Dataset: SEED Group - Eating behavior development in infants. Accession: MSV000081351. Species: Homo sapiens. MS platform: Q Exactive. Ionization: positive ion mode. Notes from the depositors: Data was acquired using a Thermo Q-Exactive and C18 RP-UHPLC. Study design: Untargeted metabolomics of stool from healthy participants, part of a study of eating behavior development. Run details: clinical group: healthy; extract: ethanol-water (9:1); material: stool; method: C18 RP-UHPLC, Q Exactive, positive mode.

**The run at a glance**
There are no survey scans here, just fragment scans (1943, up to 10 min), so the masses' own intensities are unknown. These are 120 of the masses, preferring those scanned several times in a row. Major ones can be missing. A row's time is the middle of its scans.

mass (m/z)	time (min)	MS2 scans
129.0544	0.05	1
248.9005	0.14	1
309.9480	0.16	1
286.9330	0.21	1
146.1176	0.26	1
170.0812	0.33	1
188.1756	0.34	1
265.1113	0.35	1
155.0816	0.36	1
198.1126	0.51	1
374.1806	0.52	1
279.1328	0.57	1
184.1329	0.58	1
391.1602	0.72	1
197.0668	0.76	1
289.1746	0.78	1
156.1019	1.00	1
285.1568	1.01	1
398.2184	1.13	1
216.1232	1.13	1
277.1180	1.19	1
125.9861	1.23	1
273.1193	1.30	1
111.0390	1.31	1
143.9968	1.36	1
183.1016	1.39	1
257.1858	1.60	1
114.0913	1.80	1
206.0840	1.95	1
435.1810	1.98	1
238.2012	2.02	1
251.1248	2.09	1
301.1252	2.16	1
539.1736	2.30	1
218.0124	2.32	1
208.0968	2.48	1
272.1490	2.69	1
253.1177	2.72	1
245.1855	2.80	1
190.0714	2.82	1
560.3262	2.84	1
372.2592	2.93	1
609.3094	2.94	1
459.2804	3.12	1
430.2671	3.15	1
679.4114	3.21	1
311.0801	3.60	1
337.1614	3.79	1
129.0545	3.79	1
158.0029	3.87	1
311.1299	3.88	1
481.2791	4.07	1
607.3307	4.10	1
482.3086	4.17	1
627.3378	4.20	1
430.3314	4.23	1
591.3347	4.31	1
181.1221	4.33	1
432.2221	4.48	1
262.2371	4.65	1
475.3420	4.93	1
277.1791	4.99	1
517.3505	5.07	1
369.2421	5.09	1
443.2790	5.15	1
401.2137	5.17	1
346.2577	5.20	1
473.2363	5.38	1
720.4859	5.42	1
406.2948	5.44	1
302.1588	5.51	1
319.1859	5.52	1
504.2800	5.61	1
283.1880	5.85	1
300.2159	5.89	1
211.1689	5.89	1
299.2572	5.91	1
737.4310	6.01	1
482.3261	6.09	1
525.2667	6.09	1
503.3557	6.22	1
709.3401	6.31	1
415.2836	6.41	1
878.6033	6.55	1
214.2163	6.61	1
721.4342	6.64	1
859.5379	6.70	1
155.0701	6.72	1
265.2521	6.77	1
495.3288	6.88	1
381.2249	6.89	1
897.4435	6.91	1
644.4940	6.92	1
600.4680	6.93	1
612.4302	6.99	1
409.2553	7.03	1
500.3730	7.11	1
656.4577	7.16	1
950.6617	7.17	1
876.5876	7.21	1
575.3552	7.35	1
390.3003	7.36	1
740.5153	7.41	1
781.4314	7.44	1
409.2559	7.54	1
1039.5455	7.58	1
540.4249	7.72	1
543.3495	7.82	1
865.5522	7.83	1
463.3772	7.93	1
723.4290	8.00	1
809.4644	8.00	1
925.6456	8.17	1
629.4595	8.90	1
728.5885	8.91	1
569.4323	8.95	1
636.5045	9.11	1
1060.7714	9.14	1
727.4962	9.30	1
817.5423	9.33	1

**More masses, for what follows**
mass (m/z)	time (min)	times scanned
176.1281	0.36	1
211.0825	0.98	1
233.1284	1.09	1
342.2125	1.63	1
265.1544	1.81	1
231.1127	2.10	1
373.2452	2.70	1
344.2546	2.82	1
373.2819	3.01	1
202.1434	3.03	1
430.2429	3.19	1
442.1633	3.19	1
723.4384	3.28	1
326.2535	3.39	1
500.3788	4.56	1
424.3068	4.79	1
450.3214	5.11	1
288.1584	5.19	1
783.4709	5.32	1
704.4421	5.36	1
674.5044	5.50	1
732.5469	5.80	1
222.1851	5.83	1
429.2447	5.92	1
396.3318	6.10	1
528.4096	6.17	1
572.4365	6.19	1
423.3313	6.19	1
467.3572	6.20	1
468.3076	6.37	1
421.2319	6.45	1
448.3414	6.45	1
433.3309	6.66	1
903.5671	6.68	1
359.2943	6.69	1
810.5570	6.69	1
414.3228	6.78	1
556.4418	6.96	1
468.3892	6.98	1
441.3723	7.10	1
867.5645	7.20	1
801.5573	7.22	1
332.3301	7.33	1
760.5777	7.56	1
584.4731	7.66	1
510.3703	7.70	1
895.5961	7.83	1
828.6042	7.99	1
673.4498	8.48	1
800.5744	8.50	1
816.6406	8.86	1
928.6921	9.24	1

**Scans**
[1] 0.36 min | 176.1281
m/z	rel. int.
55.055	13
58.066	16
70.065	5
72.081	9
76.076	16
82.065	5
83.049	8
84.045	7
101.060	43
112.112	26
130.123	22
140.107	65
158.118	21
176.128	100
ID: Tentatively 5-(2-hydroxypropylamino)pentanoic acid, CC(O)CNCCCCC(=O)O (C8H17NO3, [M+H]+). Confidence 0.64.
Peak formulas, by exact mass: 55.055 C4H7+; 58.066 C3H8N+; 70.065 C4H8N+; 72.081 C4H10N+; 76.076 C3H10NO+; 82.065 C5H8N+; 83.049 C5H7O+; 84.045 C4H6NO+; 101.060 C5H9O2+; 112.112 C7H14N+; 130.123 C7H16NO+; 140.107 C8H14NO+; 158.118 C8H16NO2+; 176.128 C8H18NO3+ precursor
Structure candidates for C8H17NO3 [M+H]+, most likely first: 5-(2-hydroxypropylamino)pentanoic acid, CC(O)CNCCCCC(=O)O, p=0.64; something else, p=0.36

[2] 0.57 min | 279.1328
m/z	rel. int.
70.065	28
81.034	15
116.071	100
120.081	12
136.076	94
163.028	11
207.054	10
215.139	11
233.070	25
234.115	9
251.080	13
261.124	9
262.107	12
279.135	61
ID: Tentative: tyrosyl-proline (C14H18N2O4, [M+H]+), c1cc(O)ccc1CC(N)C(=O)N1CCCC1C(=O)O, or a close isomer.
Peak formulas, by exact mass: 70.065 C4H8N+; 116.071 C5H10NO2+; 120.081 C8H10N+; 136.076 C8H10NO+; 262.107 C14H16NO4+; 279.135 C14H19N2O4+ precursor

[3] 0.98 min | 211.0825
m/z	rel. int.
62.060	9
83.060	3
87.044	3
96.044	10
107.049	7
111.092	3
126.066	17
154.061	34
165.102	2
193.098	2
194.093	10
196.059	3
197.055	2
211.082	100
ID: Tentatively 1,3,7-trimethyluric acid, Cn1c(=O)c2c(nc(O)n2C)n(C)c1=O (C8H10N4O3, [M+H]+). Confidence 0.58.
Peak formulas, by exact mass: 62.060 C2H8NO+; 83.060 C4H7N2+; 87.044 C4H7O2+; 96.044 C5H6NO+; 111.092 C6H11N2+; 126.066 C5H8N3O+; 154.061 C6H8N3O2+; 196.059 C7H8N4O3+•; 211.082 C8H11N4O3+ precursor
Structure candidates for C8H10N4O3 [M+H]+, most likely first: 1,3,7-trimethyluric acid, Cn1c(=O)c2c(nc(O)n2C)n(C)c1=O, p=0.58; 1,7,9-trimethyl-3H-purine-2,6,8-trione, Cn1c(=O)[nH]c2c(c1=O)n(C)c(=O)n2C, p=0.19; 1,3,9-trimethyluric acid, Cn1c(=O)c2[nH]c(=O)n(C)c2n(C)c1=O, p=0.13; something else, p=0.10

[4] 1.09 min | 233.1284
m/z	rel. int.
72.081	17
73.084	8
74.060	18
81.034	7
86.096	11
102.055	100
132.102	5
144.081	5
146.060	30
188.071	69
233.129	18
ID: Tentatively 2-(dimethylamino)-3-(1H-indol-3-yl)propanoic acid, CN(C)C(Cc1c[nH]c2ccccc12)C(=O)O (C13H16N2O2, [M+H]+). Confidence 0.69. Likely class: Indoles and derivatives.
Peak formulas, by exact mass: 72.081 C4H10N+; 74.060 C3H8NO+; 81.034 C5H5O+; 86.096 C5H12N+; 102.055 C4H8NO2+; 144.081 C10H10N+; 146.060 C9H8NO+; 188.071 C11H10NO2+; 233.129 C13H17N2O2+ precursor
Structure candidates for C13H16N2O2 [M+H]+, most likely first: 2-(dimethylamino)-3-(1H-indol-3-yl)propanoic acid, CN(C)C(Cc1c[nH]c2ccccc12)C(=O)O, p=0.69; something else, p=0.31

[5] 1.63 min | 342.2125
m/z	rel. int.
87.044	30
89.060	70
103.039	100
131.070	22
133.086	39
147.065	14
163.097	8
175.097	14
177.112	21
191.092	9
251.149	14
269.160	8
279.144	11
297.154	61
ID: Tentatively CCOC(=O)COCCOCCOCCOCCOCCO or a related isomer (C14H28O8, [M+NH4]+). Confidence 0.51.
Peak formulas, by exact mass: 87.044 C4H7O2+; 89.060 C4H9O2+; 103.039 C4H7O3+; 131.070 C6H11O3+; 133.086 C6H13O3+; 147.065 C6H11O4+; 163.097 C7H15O4+; 175.097 C8H15O4+; 177.112 C8H17O4+; 251.149 C11H23O6+; 269.160 C11H25O7+; 279.144 C12H23O7+; 297.154 C12H25O8+
Structure candidates for C14H28O8 [M+NH4]+, most likely first: CCOC(=O)COCCOCCOCCOCCOCCO, p=0.42; something else, p=0.58

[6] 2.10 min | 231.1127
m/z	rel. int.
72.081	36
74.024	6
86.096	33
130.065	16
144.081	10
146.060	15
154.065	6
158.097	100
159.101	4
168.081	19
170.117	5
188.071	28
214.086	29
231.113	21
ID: [M+H]+ of C13H14N2O2. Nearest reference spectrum Tetrahydroharman-3-carboxylic acid, CC1NC(C(=O)O)Cc2c1[nH]c1ccccc21; the fit is partial, so an isomer is as likely. Class: Alkaloids and derivatives > Harmala alkaloids.
Peak formulas, by exact mass: 74.024 C2H4NO2+; 130.065 C9H8N+; 144.081 C10H10N+; 146.060 C9H8NO+; 154.065 C11H8N+; 158.097 C11H12N+; 168.081 C12H10N+; 188.071 C11H10NO2+; 214.086 C13H12NO2+; 231.113 C13H15N2O2+ precursor

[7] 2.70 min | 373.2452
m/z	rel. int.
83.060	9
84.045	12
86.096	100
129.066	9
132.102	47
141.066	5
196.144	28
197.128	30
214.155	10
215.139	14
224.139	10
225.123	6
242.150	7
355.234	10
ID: Tentatively Gln-Leu-Ile, CCC(C)C(NC(=O)C(CC(C)C)NC(=O)C(N)CCC(N)=O)C(=O)O or a related isomer (C17H32N4O5, [M+H]+). Confidence 0.51. Likely class: Carboxylic acids and derivatives.
Peak formulas, by exact mass: 83.060 C4H7N2+; 84.045 C4H6NO+; 86.096 C5H12N+; 129.066 C5H9N2O2+; 132.102 C6H14NO2+; 141.066 C6H9N2O2+; 196.144 C10H18N3O+; 197.128 C10H17N2O2+; 214.155 C10H20N3O2+; 215.139 C10H19N2O3+; 224.139 C11H18N3O2+; 225.123 C11H17N2O3+; 242.150 C11H20N3O3+; 355.234 C17H31N4O4+

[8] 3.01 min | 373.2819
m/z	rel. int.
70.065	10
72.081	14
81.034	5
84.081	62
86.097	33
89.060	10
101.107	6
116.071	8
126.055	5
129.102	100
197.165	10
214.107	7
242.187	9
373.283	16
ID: Tentatively Lys-Ile-Leu, CCC(C)C(NC(=O)C(N)CCCCN)C(=O)NC(CC(C)C)C(=O)O or a related isomer (C18H36N4O4, [M+H]+). Confidence 0.52. Likely class: Polypeptides.
Peak formulas, by exact mass: 70.065 C4H8N+; 72.081 C4H10N+; 81.034 C5H5O+; 84.081 C5H10N+; 86.097 C5H12N+; 101.107 C5H13N2+; 116.071 C5H10NO2+; 126.055 C6H8NO2+; 129.102 C6H13N2O+; 197.165 C11H21N2O+; 214.107 C10H16NO4+; 242.187 C12H24N3O2+; 373.283 C18H37N4O4+ precursor

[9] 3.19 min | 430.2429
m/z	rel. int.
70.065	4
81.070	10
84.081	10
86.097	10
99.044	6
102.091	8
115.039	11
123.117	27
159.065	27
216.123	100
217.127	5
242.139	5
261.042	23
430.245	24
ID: [M+H]+ of C21H35NO8, probably COC(=O)CCC(=O)OCCN1C(C)(C)CC(OC(=O)CCC(=O)OC)CC1(C)C. Confidence 0.75.
Peak formulas, by exact mass: 70.065 C4H8N+; 81.070 C6H9+; 84.081 C5H10N+ tetrahydropyridinium (piperidine type); 86.097 C5H12N+; 99.044 C5H7O2+; 102.091 C5H12NO+; 115.039 C5H7O3+; 123.117 C9H15+; 159.065 C7H11O4+; 216.123 C10H18NO4+; 242.139 C12H20NO4+; 430.245 C21H36NO8+ precursor
Structure candidates for C21H35NO8 [M+H]+, most likely first: COC(=O)CCC(=O)OCCN1C(C)(C)CC(OC(=O)CCC(=O)OC)CC1(C)C, p=0.75; something else, p=0.25

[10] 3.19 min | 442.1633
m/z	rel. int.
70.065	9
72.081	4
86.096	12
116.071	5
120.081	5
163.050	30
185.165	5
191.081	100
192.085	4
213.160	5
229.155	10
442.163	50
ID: Tentatively O=c1[nH]c2cc(O)ccc2n1CCCN1CCC(n2c(=O)[nH]c3cc(Cl)ccc32)CC1 or a related isomer (C22H24ClN5O3, [M+H]+). Confidence 0.51. Likely class: Benzimidazoles.
Peak formulas, by exact mass: 70.065 C4H8N+; 72.081 C4H10N+; 86.096 C5H12N+; 116.071 C5H10NO2+; 120.081 C8H10N+; 163.050 C8H7N2O2+; 191.081 C10H11N2O2+; 442.163 C22H25ClN5O3+ precursor
Structure candidates for C22H24ClN5O3 [M+H]+, most likely first: O=c1[nH]c2cc(O)ccc2n1CCCN1CCC(n2c(=O)[nH]c3cc(Cl)ccc32)CC1, p=0.39; O=c1[nH]c2ccc(O)cc2n1CCCN1CCC(n2c(=O)[nH]c3cc(Cl)ccc32)CC1, p=0.21; O=c1[nH]c2cccc(O)c2n1CCCN1CCC(n2c(=O)[nH]c3cc(Cl)ccc32)CC1, p=0.10; something else, p=0.30

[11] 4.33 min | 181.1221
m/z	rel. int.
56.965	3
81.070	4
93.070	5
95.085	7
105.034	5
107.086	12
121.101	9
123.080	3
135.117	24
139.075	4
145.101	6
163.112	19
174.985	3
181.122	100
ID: [M+H]+ of C11H16O2, probably Dihydroactinidiolide, CC1(C)CCCC2(C)OC(=O)C=C12. Confidence 0.82.
Peak formulas, by exact mass: 81.070 C6H9+; 93.070 C7H9+; 95.085 C7H11+; 107.086 C8H11+; 123.080 C8H11O+; 135.117 C10H15+; 139.075 C8H11O2+; 145.101 C11H13+; 163.112 C11H15O+; 181.122 C11H17O2+ precursor
Structure candidates for C11H16O2 [M+H]+, most likely first: Dihydroactinidiolide, CC1(C)CCCC2(C)OC(=O)C=C12, p=0.82; something else, p=0.18

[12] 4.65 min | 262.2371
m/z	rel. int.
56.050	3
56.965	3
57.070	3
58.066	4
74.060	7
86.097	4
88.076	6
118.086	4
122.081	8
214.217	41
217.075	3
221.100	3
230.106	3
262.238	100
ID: Tentatively N,N-bis(2-hydroxyethyl)decan-1-amine oxide, CCCCCCCCCC[N+]([O-])(CCO)CCO or a related isomer (C14H31NO3, [M+H]+). Confidence 0.60.
Peak formulas, by exact mass: 56.050 C3H6N+; 57.070 C4H9+; 58.066 C3H8N+; 74.060 C3H8NO+; 86.097 C5H12N+; 88.076 C4H10NO+; 118.086 C5H12NO2+; 122.081 C4H12NO3+; 214.217 C13H28NO+; 262.238 C14H32NO3+ precursor

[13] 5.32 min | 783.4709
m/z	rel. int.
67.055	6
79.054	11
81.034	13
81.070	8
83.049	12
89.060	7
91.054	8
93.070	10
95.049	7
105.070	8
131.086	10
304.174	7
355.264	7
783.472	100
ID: Tentatively CCCCCCCC(=O)OCCOCCOCCOCCOCCOCCOCCOCCOCCOCCOCCOCCOCCOCCO (C36H72O16, [M+Na]+). This ion alone may not settle the call. Confidence 0.56.
Peak formulas, by exact mass: 67.055 C5H7+; 79.054 C6H7+; 81.034 C5H5O+; 81.070 C6H9+; 83.049 C5H7O+; 89.060 C4H9O2+; 91.054 C7H7+; 93.070 C7H9+; 95.049 C6H7O+; 105.070 C8H9+; 131.086 C10H11+; 355.264 C24H35O2+; 783.472 C36H72NaO16+ precursor

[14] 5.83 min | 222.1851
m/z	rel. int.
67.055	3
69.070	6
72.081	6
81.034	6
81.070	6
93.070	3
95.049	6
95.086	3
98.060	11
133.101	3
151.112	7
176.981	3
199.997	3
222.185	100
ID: Probably FA 10:2 amide of pyrrolidine, C14H23NO, as [M+H]+. Confidence 0.82.
Peak formulas, by exact mass: 67.055 C5H7+; 69.070 C5H9+; 72.081 C4H10N+; 81.034 C5H5O+; 81.070 C6H9+; 93.070 C7H9+; 95.049 C6H7O+; 95.086 C7H11+; 98.060 C5H8NO+; 133.101 C10H13+; 151.112 C10H15O+; 222.185 C14H24NO+ precursor

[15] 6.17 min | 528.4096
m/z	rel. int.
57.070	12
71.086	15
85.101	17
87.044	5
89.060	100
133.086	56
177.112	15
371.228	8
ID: Likely CCCCCCCCCCOCCOCCOCCOCCOCCOCCOCCOCCO or a close isomer (C26H54O9, [M+NH4]+). Confidence 0.71. Likely class: Organooxygen compounds.
Peak formulas, by exact mass: 57.070 C4H9+; 71.086 C5H11+; 85.101 C6H13+; 87.044 C4H7O2+; 89.060 C4H9O2+; 133.086 C6H13O3+; 177.112 C8H17O4+; 371.228 C16H35O9+

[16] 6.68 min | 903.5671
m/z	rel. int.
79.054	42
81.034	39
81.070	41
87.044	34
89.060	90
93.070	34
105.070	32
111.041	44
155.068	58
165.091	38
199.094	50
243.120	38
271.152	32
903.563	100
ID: Tentatively CCCCCCCCCc1ccc(OCCOCCOCCOCCOCCOCCOCCOCCOCCOCCOCCOCCOCCOCCOCCO)cc1 or a related isomer (C45H84O16, [M+Na]+). This ion alone may not settle the call. Confidence 0.51.
Peak formulas, by exact mass: 79.054 C6H7+; 81.034 C5H5O+; 81.070 C6H9+; 87.044 C4H7O2+; 89.060 C4H9O2+; 93.070 C7H9+; 105.070 C8H9+; 111.041 C4H8NaO2+; 155.068 C6H12NaO3+; 165.091 C10H13O2+; 199.094 C8H16NaO4+; 243.120 C10H20NaO5+; 271.152 C12H24NaO5+; 903.563 C45H84NaO16+ precursor

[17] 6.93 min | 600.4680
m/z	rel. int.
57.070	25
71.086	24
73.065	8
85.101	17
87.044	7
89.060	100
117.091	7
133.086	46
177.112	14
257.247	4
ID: Level 2: Polidocanol | C30H62O10 | [M+NH4]+ | CCCCCCCCCCCCOCCOCCOCCOCCOCCOCCOCCOCCOCCO Chain isomers are possible.
Peak formulas, by exact mass: 57.070 C4H9+; 71.086 C5H11+; 73.065 C4H9O+; 85.101 C6H13+; 87.044 C4H7O2+; 89.060 C4H9O2+; 117.091 C6H13O2+; 133.086 C6H13O3+; 177.112 C8H17O4+; 257.247 C16H33O2+

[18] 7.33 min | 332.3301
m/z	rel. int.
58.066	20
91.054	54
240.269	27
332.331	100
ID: [M]+ of C23H42N: Benzyl-dimethyl-tetradecylammonium, CCCCCCCCCCCCCC[N+](C)(C)Cc1ccccc1, or an isomer much like it. Confidence 0.97. Likely class: Benzene and substituted derivatives.
Peak formulas, by exact mass: 58.066 C3H8N+; 91.054 C7H7+; 240.269 C16H34N+; 332.331 C23H42N+ precursor

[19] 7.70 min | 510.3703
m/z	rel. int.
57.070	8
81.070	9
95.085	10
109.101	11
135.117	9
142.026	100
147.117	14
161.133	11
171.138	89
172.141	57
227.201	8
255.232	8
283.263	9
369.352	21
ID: Likely CC(C)CCCC(C)C1CCC2C3CC=C4CC(OP(=O)(O)OCCN)CCC4(C)C3CCC12C or a close isomer (C29H52NO4P, [M+H]+). Confidence 0.77. Likely class: Steroids and steroid derivatives.
Peak formulas, by exact mass: 57.070 C4H9+; 81.070 C6H9+; 95.085 C7H11+; 109.101 C8H13+; 135.117 C10H15+; 142.026 C2H9NO4P+; 147.117 C11H15+; 161.133 C12H17+; 369.352 C27H45+
Structure candidates for C29H52NO4P [M+H]+, most likely first: CC(C)CCCC(C)C1CCC2C3CC=C4CC(OP(=O)(O)OCCN)CCC4(C)C3CCC12C, p=0.13; something else, p=0.87

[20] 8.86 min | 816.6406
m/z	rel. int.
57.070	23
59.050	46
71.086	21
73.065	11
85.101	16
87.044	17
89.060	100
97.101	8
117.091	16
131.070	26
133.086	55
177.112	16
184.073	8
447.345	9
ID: Tentatively CCCCCCCCCCCCCCCCCCOCCOCCOCCOCCOCCOCCOCCOCCOCCOCCOCCOCCO or a related isomer (C42H86O13, [M+NH4]+). Confidence 0.51.
Peak formulas, by exact mass: 57.070 C4H9+; 59.050 C3H7O+; 71.086 C5H11+; 73.065 C4H9O+; 85.101 C6H13+; 87.044 C4H7O2+; 89.060 C4H9O2+; 97.101 C7H13+; 117.091 C6H13O2+; 131.070 C6H11O3+; 133.086 C6H13O3+; 177.112 C8H17O4+; 447.345 C28H47O4+
Structure candidates for C42H86O13 [M+NH4]+, most likely first: CCCCCCCCCCCCCCCCCCOCCOCCOCCOCCOCCOCCOCCOCCOCCOCCOCCOCCO, p=0.18; something else, p=0.82

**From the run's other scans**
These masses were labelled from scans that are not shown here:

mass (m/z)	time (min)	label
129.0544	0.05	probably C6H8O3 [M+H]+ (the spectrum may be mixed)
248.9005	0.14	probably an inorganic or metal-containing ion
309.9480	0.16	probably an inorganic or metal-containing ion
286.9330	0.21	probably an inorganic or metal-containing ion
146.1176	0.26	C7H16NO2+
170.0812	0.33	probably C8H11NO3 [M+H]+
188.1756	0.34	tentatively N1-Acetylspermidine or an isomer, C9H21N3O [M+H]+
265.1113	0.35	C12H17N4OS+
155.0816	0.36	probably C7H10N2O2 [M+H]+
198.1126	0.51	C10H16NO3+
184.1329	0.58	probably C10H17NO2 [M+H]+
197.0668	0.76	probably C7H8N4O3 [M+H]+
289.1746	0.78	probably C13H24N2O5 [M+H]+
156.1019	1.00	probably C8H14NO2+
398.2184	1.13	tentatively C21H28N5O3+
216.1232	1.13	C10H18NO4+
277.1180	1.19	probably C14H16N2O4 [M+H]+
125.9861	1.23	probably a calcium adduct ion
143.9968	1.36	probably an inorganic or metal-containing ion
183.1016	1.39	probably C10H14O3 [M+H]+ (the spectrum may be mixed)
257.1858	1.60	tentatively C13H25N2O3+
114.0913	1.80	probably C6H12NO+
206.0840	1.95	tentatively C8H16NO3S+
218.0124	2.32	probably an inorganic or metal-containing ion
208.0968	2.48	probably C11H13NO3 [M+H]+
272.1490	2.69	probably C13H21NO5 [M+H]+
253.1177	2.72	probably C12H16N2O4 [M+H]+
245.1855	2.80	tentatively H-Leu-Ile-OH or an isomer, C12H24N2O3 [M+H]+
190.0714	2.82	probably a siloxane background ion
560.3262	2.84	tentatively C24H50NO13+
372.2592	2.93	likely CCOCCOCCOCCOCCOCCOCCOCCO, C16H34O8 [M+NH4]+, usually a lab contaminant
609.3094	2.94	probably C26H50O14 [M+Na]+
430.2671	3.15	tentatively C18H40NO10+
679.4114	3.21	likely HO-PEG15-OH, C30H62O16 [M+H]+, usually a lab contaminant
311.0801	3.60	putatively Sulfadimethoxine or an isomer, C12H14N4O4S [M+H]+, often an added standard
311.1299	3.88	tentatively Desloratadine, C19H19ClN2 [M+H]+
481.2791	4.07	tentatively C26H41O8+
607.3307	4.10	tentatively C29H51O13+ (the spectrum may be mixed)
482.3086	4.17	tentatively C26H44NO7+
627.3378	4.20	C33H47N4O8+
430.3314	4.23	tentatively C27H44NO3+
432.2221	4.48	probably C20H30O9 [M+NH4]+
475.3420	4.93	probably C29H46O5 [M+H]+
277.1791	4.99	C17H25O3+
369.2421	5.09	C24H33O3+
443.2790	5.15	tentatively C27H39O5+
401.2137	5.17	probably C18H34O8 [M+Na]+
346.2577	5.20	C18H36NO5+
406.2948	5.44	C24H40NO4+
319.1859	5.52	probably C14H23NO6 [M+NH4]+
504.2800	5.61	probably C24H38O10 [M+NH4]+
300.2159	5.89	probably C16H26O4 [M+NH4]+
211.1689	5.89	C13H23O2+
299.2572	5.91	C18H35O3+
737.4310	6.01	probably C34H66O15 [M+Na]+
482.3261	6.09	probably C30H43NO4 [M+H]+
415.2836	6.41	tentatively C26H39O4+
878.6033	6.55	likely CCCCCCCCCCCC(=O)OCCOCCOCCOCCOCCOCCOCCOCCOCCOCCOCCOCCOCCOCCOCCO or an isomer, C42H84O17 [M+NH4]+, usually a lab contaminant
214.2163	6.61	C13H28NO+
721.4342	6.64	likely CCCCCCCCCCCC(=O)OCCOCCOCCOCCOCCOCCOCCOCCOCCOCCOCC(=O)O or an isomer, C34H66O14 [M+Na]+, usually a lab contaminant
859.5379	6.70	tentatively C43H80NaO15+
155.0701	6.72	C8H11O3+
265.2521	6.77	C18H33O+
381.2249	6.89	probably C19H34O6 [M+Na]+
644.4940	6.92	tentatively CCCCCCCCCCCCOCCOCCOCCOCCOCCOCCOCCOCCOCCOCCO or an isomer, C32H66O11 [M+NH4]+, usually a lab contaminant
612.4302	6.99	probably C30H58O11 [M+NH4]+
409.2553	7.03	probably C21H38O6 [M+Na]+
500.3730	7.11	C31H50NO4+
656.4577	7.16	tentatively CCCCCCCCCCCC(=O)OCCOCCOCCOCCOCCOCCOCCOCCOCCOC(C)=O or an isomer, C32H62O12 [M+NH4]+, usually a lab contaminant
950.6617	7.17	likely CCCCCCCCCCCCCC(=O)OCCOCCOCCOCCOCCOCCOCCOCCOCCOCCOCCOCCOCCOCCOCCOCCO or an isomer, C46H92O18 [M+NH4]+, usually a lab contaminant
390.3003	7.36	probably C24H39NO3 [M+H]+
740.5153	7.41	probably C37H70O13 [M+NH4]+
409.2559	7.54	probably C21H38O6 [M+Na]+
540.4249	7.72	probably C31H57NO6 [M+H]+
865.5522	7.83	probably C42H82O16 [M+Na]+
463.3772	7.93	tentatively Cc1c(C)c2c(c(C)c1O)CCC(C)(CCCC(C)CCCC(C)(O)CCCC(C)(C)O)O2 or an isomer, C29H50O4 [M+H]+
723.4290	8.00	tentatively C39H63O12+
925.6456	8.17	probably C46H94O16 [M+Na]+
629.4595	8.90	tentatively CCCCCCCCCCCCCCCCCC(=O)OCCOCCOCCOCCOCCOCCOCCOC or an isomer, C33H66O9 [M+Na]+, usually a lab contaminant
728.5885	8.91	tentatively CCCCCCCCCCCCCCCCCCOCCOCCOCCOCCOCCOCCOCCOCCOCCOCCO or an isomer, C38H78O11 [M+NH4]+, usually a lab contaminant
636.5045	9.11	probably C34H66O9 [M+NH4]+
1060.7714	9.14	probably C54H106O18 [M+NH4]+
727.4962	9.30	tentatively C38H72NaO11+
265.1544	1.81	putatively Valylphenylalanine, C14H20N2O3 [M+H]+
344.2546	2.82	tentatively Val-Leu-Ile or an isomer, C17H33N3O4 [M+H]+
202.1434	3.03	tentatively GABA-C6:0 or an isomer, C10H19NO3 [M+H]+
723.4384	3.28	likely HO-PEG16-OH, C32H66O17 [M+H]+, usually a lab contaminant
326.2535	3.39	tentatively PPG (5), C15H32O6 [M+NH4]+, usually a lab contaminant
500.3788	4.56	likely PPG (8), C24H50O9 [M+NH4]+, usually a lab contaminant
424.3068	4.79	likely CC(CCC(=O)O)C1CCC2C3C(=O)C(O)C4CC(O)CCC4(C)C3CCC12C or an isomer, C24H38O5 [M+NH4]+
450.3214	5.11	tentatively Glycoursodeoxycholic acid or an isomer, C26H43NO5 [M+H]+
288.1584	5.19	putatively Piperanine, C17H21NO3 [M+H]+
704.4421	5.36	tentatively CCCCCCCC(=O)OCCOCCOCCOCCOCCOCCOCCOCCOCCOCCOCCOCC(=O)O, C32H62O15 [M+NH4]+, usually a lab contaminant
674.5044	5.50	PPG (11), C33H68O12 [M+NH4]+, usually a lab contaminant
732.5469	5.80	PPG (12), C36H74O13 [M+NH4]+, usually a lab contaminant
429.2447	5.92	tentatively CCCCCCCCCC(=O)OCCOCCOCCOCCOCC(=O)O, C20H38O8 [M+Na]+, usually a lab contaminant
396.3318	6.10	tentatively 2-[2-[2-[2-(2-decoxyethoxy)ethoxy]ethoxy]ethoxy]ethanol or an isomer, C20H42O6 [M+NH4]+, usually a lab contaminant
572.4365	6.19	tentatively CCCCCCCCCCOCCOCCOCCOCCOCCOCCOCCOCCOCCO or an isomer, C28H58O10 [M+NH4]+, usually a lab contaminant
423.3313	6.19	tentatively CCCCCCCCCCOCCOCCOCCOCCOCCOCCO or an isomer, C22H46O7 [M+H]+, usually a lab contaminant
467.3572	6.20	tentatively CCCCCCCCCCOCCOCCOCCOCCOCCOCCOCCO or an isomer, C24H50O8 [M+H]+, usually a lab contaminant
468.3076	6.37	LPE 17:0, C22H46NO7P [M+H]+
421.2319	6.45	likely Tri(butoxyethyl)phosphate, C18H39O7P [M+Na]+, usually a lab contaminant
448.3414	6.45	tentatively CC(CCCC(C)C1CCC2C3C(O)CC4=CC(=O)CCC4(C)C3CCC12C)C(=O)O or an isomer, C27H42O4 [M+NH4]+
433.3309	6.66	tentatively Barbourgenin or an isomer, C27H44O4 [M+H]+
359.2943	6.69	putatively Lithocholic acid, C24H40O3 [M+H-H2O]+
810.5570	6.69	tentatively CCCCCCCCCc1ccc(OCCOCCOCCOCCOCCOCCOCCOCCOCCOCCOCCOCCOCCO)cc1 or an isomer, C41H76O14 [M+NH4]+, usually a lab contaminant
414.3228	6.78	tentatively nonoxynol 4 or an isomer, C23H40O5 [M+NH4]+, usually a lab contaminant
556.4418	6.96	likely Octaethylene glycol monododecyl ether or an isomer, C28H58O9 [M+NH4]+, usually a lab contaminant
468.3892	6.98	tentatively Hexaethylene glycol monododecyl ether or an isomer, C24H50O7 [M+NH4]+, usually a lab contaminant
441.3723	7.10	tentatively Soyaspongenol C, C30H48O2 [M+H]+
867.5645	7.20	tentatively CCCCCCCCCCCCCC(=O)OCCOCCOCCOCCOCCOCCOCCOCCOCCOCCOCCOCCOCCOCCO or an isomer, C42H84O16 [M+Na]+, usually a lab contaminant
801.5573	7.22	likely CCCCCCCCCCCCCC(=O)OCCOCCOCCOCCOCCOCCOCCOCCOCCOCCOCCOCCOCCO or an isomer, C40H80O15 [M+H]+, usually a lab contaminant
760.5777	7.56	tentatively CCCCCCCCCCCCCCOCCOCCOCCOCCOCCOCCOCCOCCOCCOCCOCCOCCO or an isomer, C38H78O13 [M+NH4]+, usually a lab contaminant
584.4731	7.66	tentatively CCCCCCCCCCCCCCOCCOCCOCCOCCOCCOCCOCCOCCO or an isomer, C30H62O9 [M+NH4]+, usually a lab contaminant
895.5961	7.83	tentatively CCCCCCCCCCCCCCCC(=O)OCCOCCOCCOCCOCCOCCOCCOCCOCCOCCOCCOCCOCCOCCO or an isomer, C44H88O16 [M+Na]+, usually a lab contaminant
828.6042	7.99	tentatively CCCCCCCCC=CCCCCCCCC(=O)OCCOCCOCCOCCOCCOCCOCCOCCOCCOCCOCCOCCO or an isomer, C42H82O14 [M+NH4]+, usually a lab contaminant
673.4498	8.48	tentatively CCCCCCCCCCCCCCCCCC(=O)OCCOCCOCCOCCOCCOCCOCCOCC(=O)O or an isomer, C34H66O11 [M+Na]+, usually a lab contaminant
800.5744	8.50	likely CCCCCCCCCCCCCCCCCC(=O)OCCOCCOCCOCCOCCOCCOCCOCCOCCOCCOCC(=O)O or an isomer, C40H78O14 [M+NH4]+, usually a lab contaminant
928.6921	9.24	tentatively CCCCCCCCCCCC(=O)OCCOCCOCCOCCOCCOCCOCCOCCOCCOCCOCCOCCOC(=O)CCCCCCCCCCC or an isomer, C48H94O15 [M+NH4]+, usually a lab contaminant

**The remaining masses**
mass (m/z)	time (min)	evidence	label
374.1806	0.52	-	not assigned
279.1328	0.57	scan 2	tentatively tyrosyl-proline or an isomer, C14H18N2O4 [M+H]+
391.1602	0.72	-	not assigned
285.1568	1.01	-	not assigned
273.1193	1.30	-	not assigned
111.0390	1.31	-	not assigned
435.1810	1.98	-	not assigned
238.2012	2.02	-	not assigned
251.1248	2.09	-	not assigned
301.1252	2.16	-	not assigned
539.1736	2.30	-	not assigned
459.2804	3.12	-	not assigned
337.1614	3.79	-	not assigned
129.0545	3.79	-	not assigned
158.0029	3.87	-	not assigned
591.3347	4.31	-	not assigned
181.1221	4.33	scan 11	likely Dihydroactinidiolide, C11H16O2 [M+H]+
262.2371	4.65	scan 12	tentatively N,N-bis(2-hydroxyethyl)decan-1-amine oxide or an isomer, C14H31NO3 [M+H]+, usually a lab contaminant
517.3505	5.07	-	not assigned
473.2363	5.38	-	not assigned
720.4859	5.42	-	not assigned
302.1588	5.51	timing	probably [M+H]+ of the molecule that gives 319.1859 (C14H23NO6)
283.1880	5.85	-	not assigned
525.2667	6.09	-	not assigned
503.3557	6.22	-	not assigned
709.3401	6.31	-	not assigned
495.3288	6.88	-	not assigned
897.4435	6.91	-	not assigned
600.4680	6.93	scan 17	putatively Polidocanol or an isomer, C30H62O10 [M+NH4]+, usually a lab contaminant
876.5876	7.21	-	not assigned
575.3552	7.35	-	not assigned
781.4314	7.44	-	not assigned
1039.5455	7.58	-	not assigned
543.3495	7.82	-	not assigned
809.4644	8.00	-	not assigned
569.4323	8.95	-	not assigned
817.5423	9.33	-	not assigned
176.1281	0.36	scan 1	tentatively 5-(2-hydroxypropylamino)pentanoic acid, C8H17NO3 [M+H]+
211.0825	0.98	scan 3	tentatively 1,3,7-trimethyluric acid, C8H10N4O3 [M+H]+
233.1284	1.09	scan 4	tentatively 2-(dimethylamino)-3-(1H-indol-3-yl)propanoic acid, C13H16N2O2 [M+H]+
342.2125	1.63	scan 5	tentatively CCOC(=O)COCCOCCOCCOCCOCCO or an isomer, C14H28O8 [M+NH4]+, usually a lab contaminant
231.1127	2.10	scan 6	tentatively Tetrahydroharman-3-carboxylic acid or an isomer, C13H14N2O2 [M+H]+
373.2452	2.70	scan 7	tentatively Gln-Leu-Ile or an isomer, C17H32N4O5 [M+H]+
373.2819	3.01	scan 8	tentatively Lys-Ile-Leu or an isomer, C18H36N4O4 [M+H]+
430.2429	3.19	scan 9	likely COC(=O)CCC(=O)OCCN1C(C)(C)CC(OC(=O)CCC(=O)OC)CC1(C)C, C21H35NO8 [M+H]+, usually a lab contaminant
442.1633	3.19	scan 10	tentatively O=c1[nH]c2cc(O)ccc2n1CCCN1CCC(n2c(=O)[nH]c3cc(Cl)ccc32)CC1 or an isomer, C22H24ClN5O3 [M+H]+
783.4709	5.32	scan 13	tentatively CCCCCCCC(=O)OCCOCCOCCOCCOCCOCCOCCOCCOCCOCCOCCOCCOCCOCCO, C36H72O16 [M+Na]+, usually a lab contaminant
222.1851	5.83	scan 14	likely FA 10:2 amide of pyrrolidine, C14H23NO [M+H]+
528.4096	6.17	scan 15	likely CCCCCCCCCCOCCOCCOCCOCCOCCOCCOCCOCCO or an isomer, C26H54O9 [M+NH4]+, usually a lab contaminant
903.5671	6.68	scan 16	tentatively CCCCCCCCCc1ccc(OCCOCCOCCOCCOCCOCCOCCOCCOCCOCCOCCOCCOCCOCCOCCO)cc1 or an isomer, C45H84O16 [M+Na]+, usually a lab contaminant
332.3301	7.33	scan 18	Benzyl-dimethyl-tetradecylammonium or an isomer, C23H42N [M]+, usually a lab contaminant
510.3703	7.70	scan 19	likely CC(C)CCCC(C)C1CCC2C3CC=C4CC(OP(=O)(O)OCCN)CCC4(C)C3CCC12C or an isomer, C29H52NO4P [M+H]+
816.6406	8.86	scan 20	tentatively CCCCCCCCCCCCCCCCCCOCCOCCOCCOCCOCCOCCOCCOCCOCCOCCOCCOCCO or an isomer, C42H86O13 [M+NH4]+, usually a lab contaminant

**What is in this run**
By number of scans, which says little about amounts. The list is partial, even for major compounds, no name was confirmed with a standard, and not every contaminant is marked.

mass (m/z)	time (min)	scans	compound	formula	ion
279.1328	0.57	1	tentatively tyrosyl-proline or an isomer	C14H18N2O4	[M+H]+
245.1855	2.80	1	tentatively H-Leu-Ile-OH or an isomer	C12H24N2O3	[M+H]+
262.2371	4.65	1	tentatively N,N-bis(2-hydroxyethyl)decan-1-amine oxide or an isomer, usually a lab contaminant	C14H31NO3	[M+H]+
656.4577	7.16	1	tentatively CCCCCCCCCCCC(=O)OCCOCCOCCOCCOCCOCCOCCOCCOCCOC(C)=O or an isomer, usually a lab contaminant	C32H62O12	[M+NH4]+
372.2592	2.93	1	likely CCOCCOCCOCCOCCOCCOCCOCCO, usually a lab contaminant	C16H34O8	[M+NH4]+
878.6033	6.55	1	likely CCCCCCCCCCCC(=O)OCCOCCOCCOCCOCCOCCOCCOCCOCCOCCOCCOCCOCCOCCOCCO or an isomer, usually a lab contaminant	C42H84O17	[M+NH4]+
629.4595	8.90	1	tentatively CCCCCCCCCCCCCCCCCC(=O)OCCOCCOCCOCCOCCOCCOCCOC or an isomer, usually a lab contaminant	C33H66O9	[M+Na]+
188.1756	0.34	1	tentatively N1-Acetylspermidine or an isomer	C9H21N3O	[M+H]+
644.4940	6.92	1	tentatively CCCCCCCCCCCCOCCOCCOCCOCCOCCOCCOCCOCCOCCOCCO or an isomer, usually a lab contaminant	C32H66O11	[M+NH4]+
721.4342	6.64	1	likely CCCCCCCCCCCC(=O)OCCOCCOCCOCCOCCOCCOCCOCCOCCOCCOCC(=O)O or an isomer, usually a lab contaminant	C34H66O14	[M+Na]+
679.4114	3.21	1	likely HO-PEG15-OH, usually a lab contaminant	C30H62O16	[M+H]+
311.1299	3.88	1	tentatively Desloratadine	C19H19ClN2	[M+H]+
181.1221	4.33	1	likely Dihydroactinidiolide	C11H16O2	[M+H]+
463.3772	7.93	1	tentatively Cc1c(C)c2c(c(C)c1O)CCC(C)(CCCC(C)CCCC(C)(O)CCCC(C)(C)O)O2 or an isomer	C29H50O4	[M+H]+
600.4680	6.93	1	putatively Polidocanol or an isomer, usually a lab contaminant	C30H62O10	[M+NH4]+
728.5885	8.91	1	tentatively CCCCCCCCCCCCCCCCCCOCCOCCOCCOCCOCCOCCOCCOCCOCCOCCO or an isomer, usually a lab contaminant	C38H78O11	[M+NH4]+
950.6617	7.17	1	likely CCCCCCCCCCCCCC(=O)OCCOCCOCCOCCOCCOCCOCCOCCOCCOCCOCCOCCOCCOCCOCCOCCO or an isomer, usually a lab contaminant	C46H92O18	[M+NH4]+
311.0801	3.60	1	putatively Sulfadimethoxine or an isomer, often an added standard	C12H14N4O4S	[M+H]+
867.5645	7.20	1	tentatively CCCCCCCCCCCCCC(=O)OCCOCCOCCOCCOCCOCCOCCOCCOCCOCCOCCOCCOCCOCCO or an isomer, usually a lab contaminant	C42H84O16	[M+Na]+
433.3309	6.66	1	tentatively Barbourgenin or an isomer	C27H44O4	[M+H]+
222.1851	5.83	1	likely FA 10:2 amide of pyrrolidine	C14H23NO	[M+H]+
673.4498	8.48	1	tentatively CCCCCCCCCCCCCCCCCC(=O)OCCOCCOCCOCCOCCOCCOCCOCC(=O)O or an isomer, usually a lab contaminant	C34H66O11	[M+Na]+
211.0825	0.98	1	tentatively 1,3,7-trimethyluric acid	C8H10N4O3	[M+H]+
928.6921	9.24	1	tentatively CCCCCCCCCCCC(=O)OCCOCCOCCOCCOCCOCCOCCOCCOCCOCCOCCOCCOC(=O)CCCCCCCCCCC or an isomer, usually a lab contaminant	C48H94O15	[M+NH4]+
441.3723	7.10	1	tentatively Soyaspongenol C	C30H48O2	[M+H]+
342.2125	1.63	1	tentatively CCOC(=O)COCCOCCOCCOCCOCCO or an isomer, usually a lab contaminant	C14H28O8	[M+NH4]+
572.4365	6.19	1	tentatively CCCCCCCCCCOCCOCCOCCOCCOCCOCCOCCOCCOCCO or an isomer, usually a lab contaminant	C28H58O10	[M+NH4]+
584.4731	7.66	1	tentatively CCCCCCCCCCCCCCOCCOCCOCCOCCOCCOCCOCCOCCO or an isomer, usually a lab contaminant	C30H62O9	[M+NH4]+
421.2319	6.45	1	likely Tri(butoxyethyl)phosphate, usually a lab contaminant	C18H39O7P	[M+Na]+
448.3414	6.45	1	tentatively CC(CCCC(C)C1CCC2C3C(O)CC4=CC(=O)CCC4(C)C3CCC12C)C(=O)O or an isomer	C27H42O4	[M+NH4]+
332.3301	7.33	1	Benzyl-dimethyl-tetradecylammonium or an isomer, usually a lab contaminant	C23H42N	[M]+
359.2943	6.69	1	putatively Lithocholic acid	C24H40O3	[M+H-H2O]+
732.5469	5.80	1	PPG (12), usually a lab contaminant	C36H74O13	[M+NH4]+
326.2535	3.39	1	tentatively PPG (5), usually a lab contaminant	C15H32O6	[M+NH4]+
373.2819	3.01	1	tentatively Lys-Ile-Leu or an isomer	C18H36N4O4	[M+H]+
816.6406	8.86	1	tentatively CCCCCCCCCCCCCCCCCCOCCOCCOCCOCCOCCOCCOCCOCCOCCOCCOCCOCCO or an isomer, usually a lab contaminant	C42H86O13	[M+NH4]+
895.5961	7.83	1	tentatively CCCCCCCCCCCCCCCC(=O)OCCOCCOCCOCCOCCOCCOCCOCCOCCOCCOCCOCCOCCOCCO or an isomer, usually a lab contaminant	C44H88O16	[M+Na]+
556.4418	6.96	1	likely Octaethylene glycol monododecyl ether or an isomer, usually a lab contaminant	C28H58O9	[M+NH4]+
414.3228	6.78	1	tentatively nonoxynol 4 or an isomer, usually a lab contaminant	C23H40O5	[M+NH4]+
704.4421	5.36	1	tentatively CCCCCCCC(=O)OCCOCCOCCOCCOCCOCCOCCOCCOCCOCCOCCOCC(=O)O, usually a lab contaminant	C32H62O15	[M+NH4]+
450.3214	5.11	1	tentatively Glycoursodeoxycholic acid or an isomer	C26H43NO5	[M+H]+
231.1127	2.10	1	tentatively Tetrahydroharman-3-carboxylic acid or an isomer	C13H14N2O2	[M+H]+
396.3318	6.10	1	tentatively 2-[2-[2-[2-(2-decoxyethoxy)ethoxy]ethoxy]ethoxy]ethanol or an isomer, usually a lab contaminant	C20H42O6	[M+NH4]+
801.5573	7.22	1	likely CCCCCCCCCCCCCC(=O)OCCOCCOCCOCCOCCOCCOCCOCCOCCOCCOCCOCCOCCO or an isomer, usually a lab contaminant	C40H80O15	[M+H]+
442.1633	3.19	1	tentatively O=c1[nH]c2cc(O)ccc2n1CCCN1CCC(n2c(=O)[nH]c3cc(Cl)ccc32)CC1 or an isomer	C22H24ClN5O3	[M+H]+
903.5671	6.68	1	tentatively CCCCCCCCCc1ccc(OCCOCCOCCOCCOCCOCCOCCOCCOCCOCCOCCOCCOCCOCCOCCO)cc1 or an isomer, usually a lab contaminant	C45H84O16	[M+Na]+
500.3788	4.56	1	likely PPG (8), usually a lab contaminant	C24H50O9	[M+NH4]+
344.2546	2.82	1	tentatively Val-Leu-Ile or an isomer	C17H33N3O4	[M+H]+
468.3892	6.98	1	tentatively Hexaethylene glycol monododecyl ether or an isomer, usually a lab contaminant	C24H50O7	[M+NH4]+
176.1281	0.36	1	tentatively 5-(2-hydroxypropylamino)pentanoic acid	C8H17NO3	[M+H]+
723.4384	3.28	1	likely HO-PEG16-OH, usually a lab contaminant	C32H66O17	[M+H]+
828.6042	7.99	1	tentatively CCCCCCCCC=CCCCCCCCC(=O)OCCOCCOCCOCCOCCOCCOCCOCCOCCOCCOCCOCCO or an isomer, usually a lab contaminant	C42H82O14	[M+NH4]+
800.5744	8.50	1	likely CCCCCCCCCCCCCCCCCC(=O)OCCOCCOCCOCCOCCOCCOCCOCCOCCOCCOCC(=O)O or an isomer, usually a lab contaminant	C40H78O14	[M+NH4]+
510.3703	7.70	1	likely CC(C)CCCC(C)C1CCC2C3CC=C4CC(OP(=O)(O)OCCN)CCC4(C)C3CCC12C or an isomer	C29H52NO4P	[M+H]+
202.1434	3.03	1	tentatively GABA-C6:0 or an isomer	C10H19NO3	[M+H]+
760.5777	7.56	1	tentatively CCCCCCCCCCCCCCOCCOCCOCCOCCOCCOCCOCCOCCOCCOCCOCCOCCO or an isomer, usually a lab contaminant	C38H78O13	[M+NH4]+
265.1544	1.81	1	putatively Valylphenylalanine	C14H20N2O3	[M+H]+
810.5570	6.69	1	tentatively CCCCCCCCCc1ccc(OCCOCCOCCOCCOCCOCCOCCOCCOCCOCCOCCOCCOCCO)cc1 or an isomer, usually a lab contaminant	C41H76O14	[M+NH4]+
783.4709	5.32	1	tentatively CCCCCCCC(=O)OCCOCCOCCOCCOCCOCCOCCOCCOCCOCCOCCOCCOCCOCCO, usually a lab contaminant	C36H72O16	[M+Na]+
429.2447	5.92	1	tentatively CCCCCCCCCC(=O)OCCOCCOCCOCCOCC(=O)O, usually a lab contaminant	C20H38O8	[M+Na]+
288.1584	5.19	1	putatively Piperanine	C17H21NO3	[M+H]+
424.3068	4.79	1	likely CC(CCC(=O)O)C1CCC2C3C(=O)C(O)C4CC(O)CCC4(C)C3CCC12C or an isomer	C24H38O5	[M+NH4]+
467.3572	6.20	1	tentatively CCCCCCCCCCOCCOCCOCCOCCOCCOCCOCCO or an isomer, usually a lab contaminant	C24H50O8	[M+H]+
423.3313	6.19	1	tentatively CCCCCCCCCCOCCOCCOCCOCCOCCOCCO or an isomer, usually a lab contaminant	C22H46O7	[M+H]+
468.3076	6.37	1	LPE 17:0	C22H46NO7P	[M+H]+
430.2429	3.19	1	likely COC(=O)CCC(=O)OCCN1C(C)(C)CC(OC(=O)CCC(=O)OC)CC1(C)C, usually a lab contaminant	C21H35NO8	[M+H]+
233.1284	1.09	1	tentatively 2-(dimethylamino)-3-(1H-indol-3-yl)propanoic acid	C13H16N2O2	[M+H]+
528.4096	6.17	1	likely CCCCCCCCCCOCCOCCOCCOCCOCCOCCOCCOCCO or an isomer, usually a lab contaminant	C26H54O9	[M+NH4]+
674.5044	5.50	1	PPG (11), usually a lab contaminant	C33H68O12	[M+NH4]+
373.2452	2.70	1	tentatively Gln-Leu-Ile or an isomer	C17H32N4O5	[M+H]+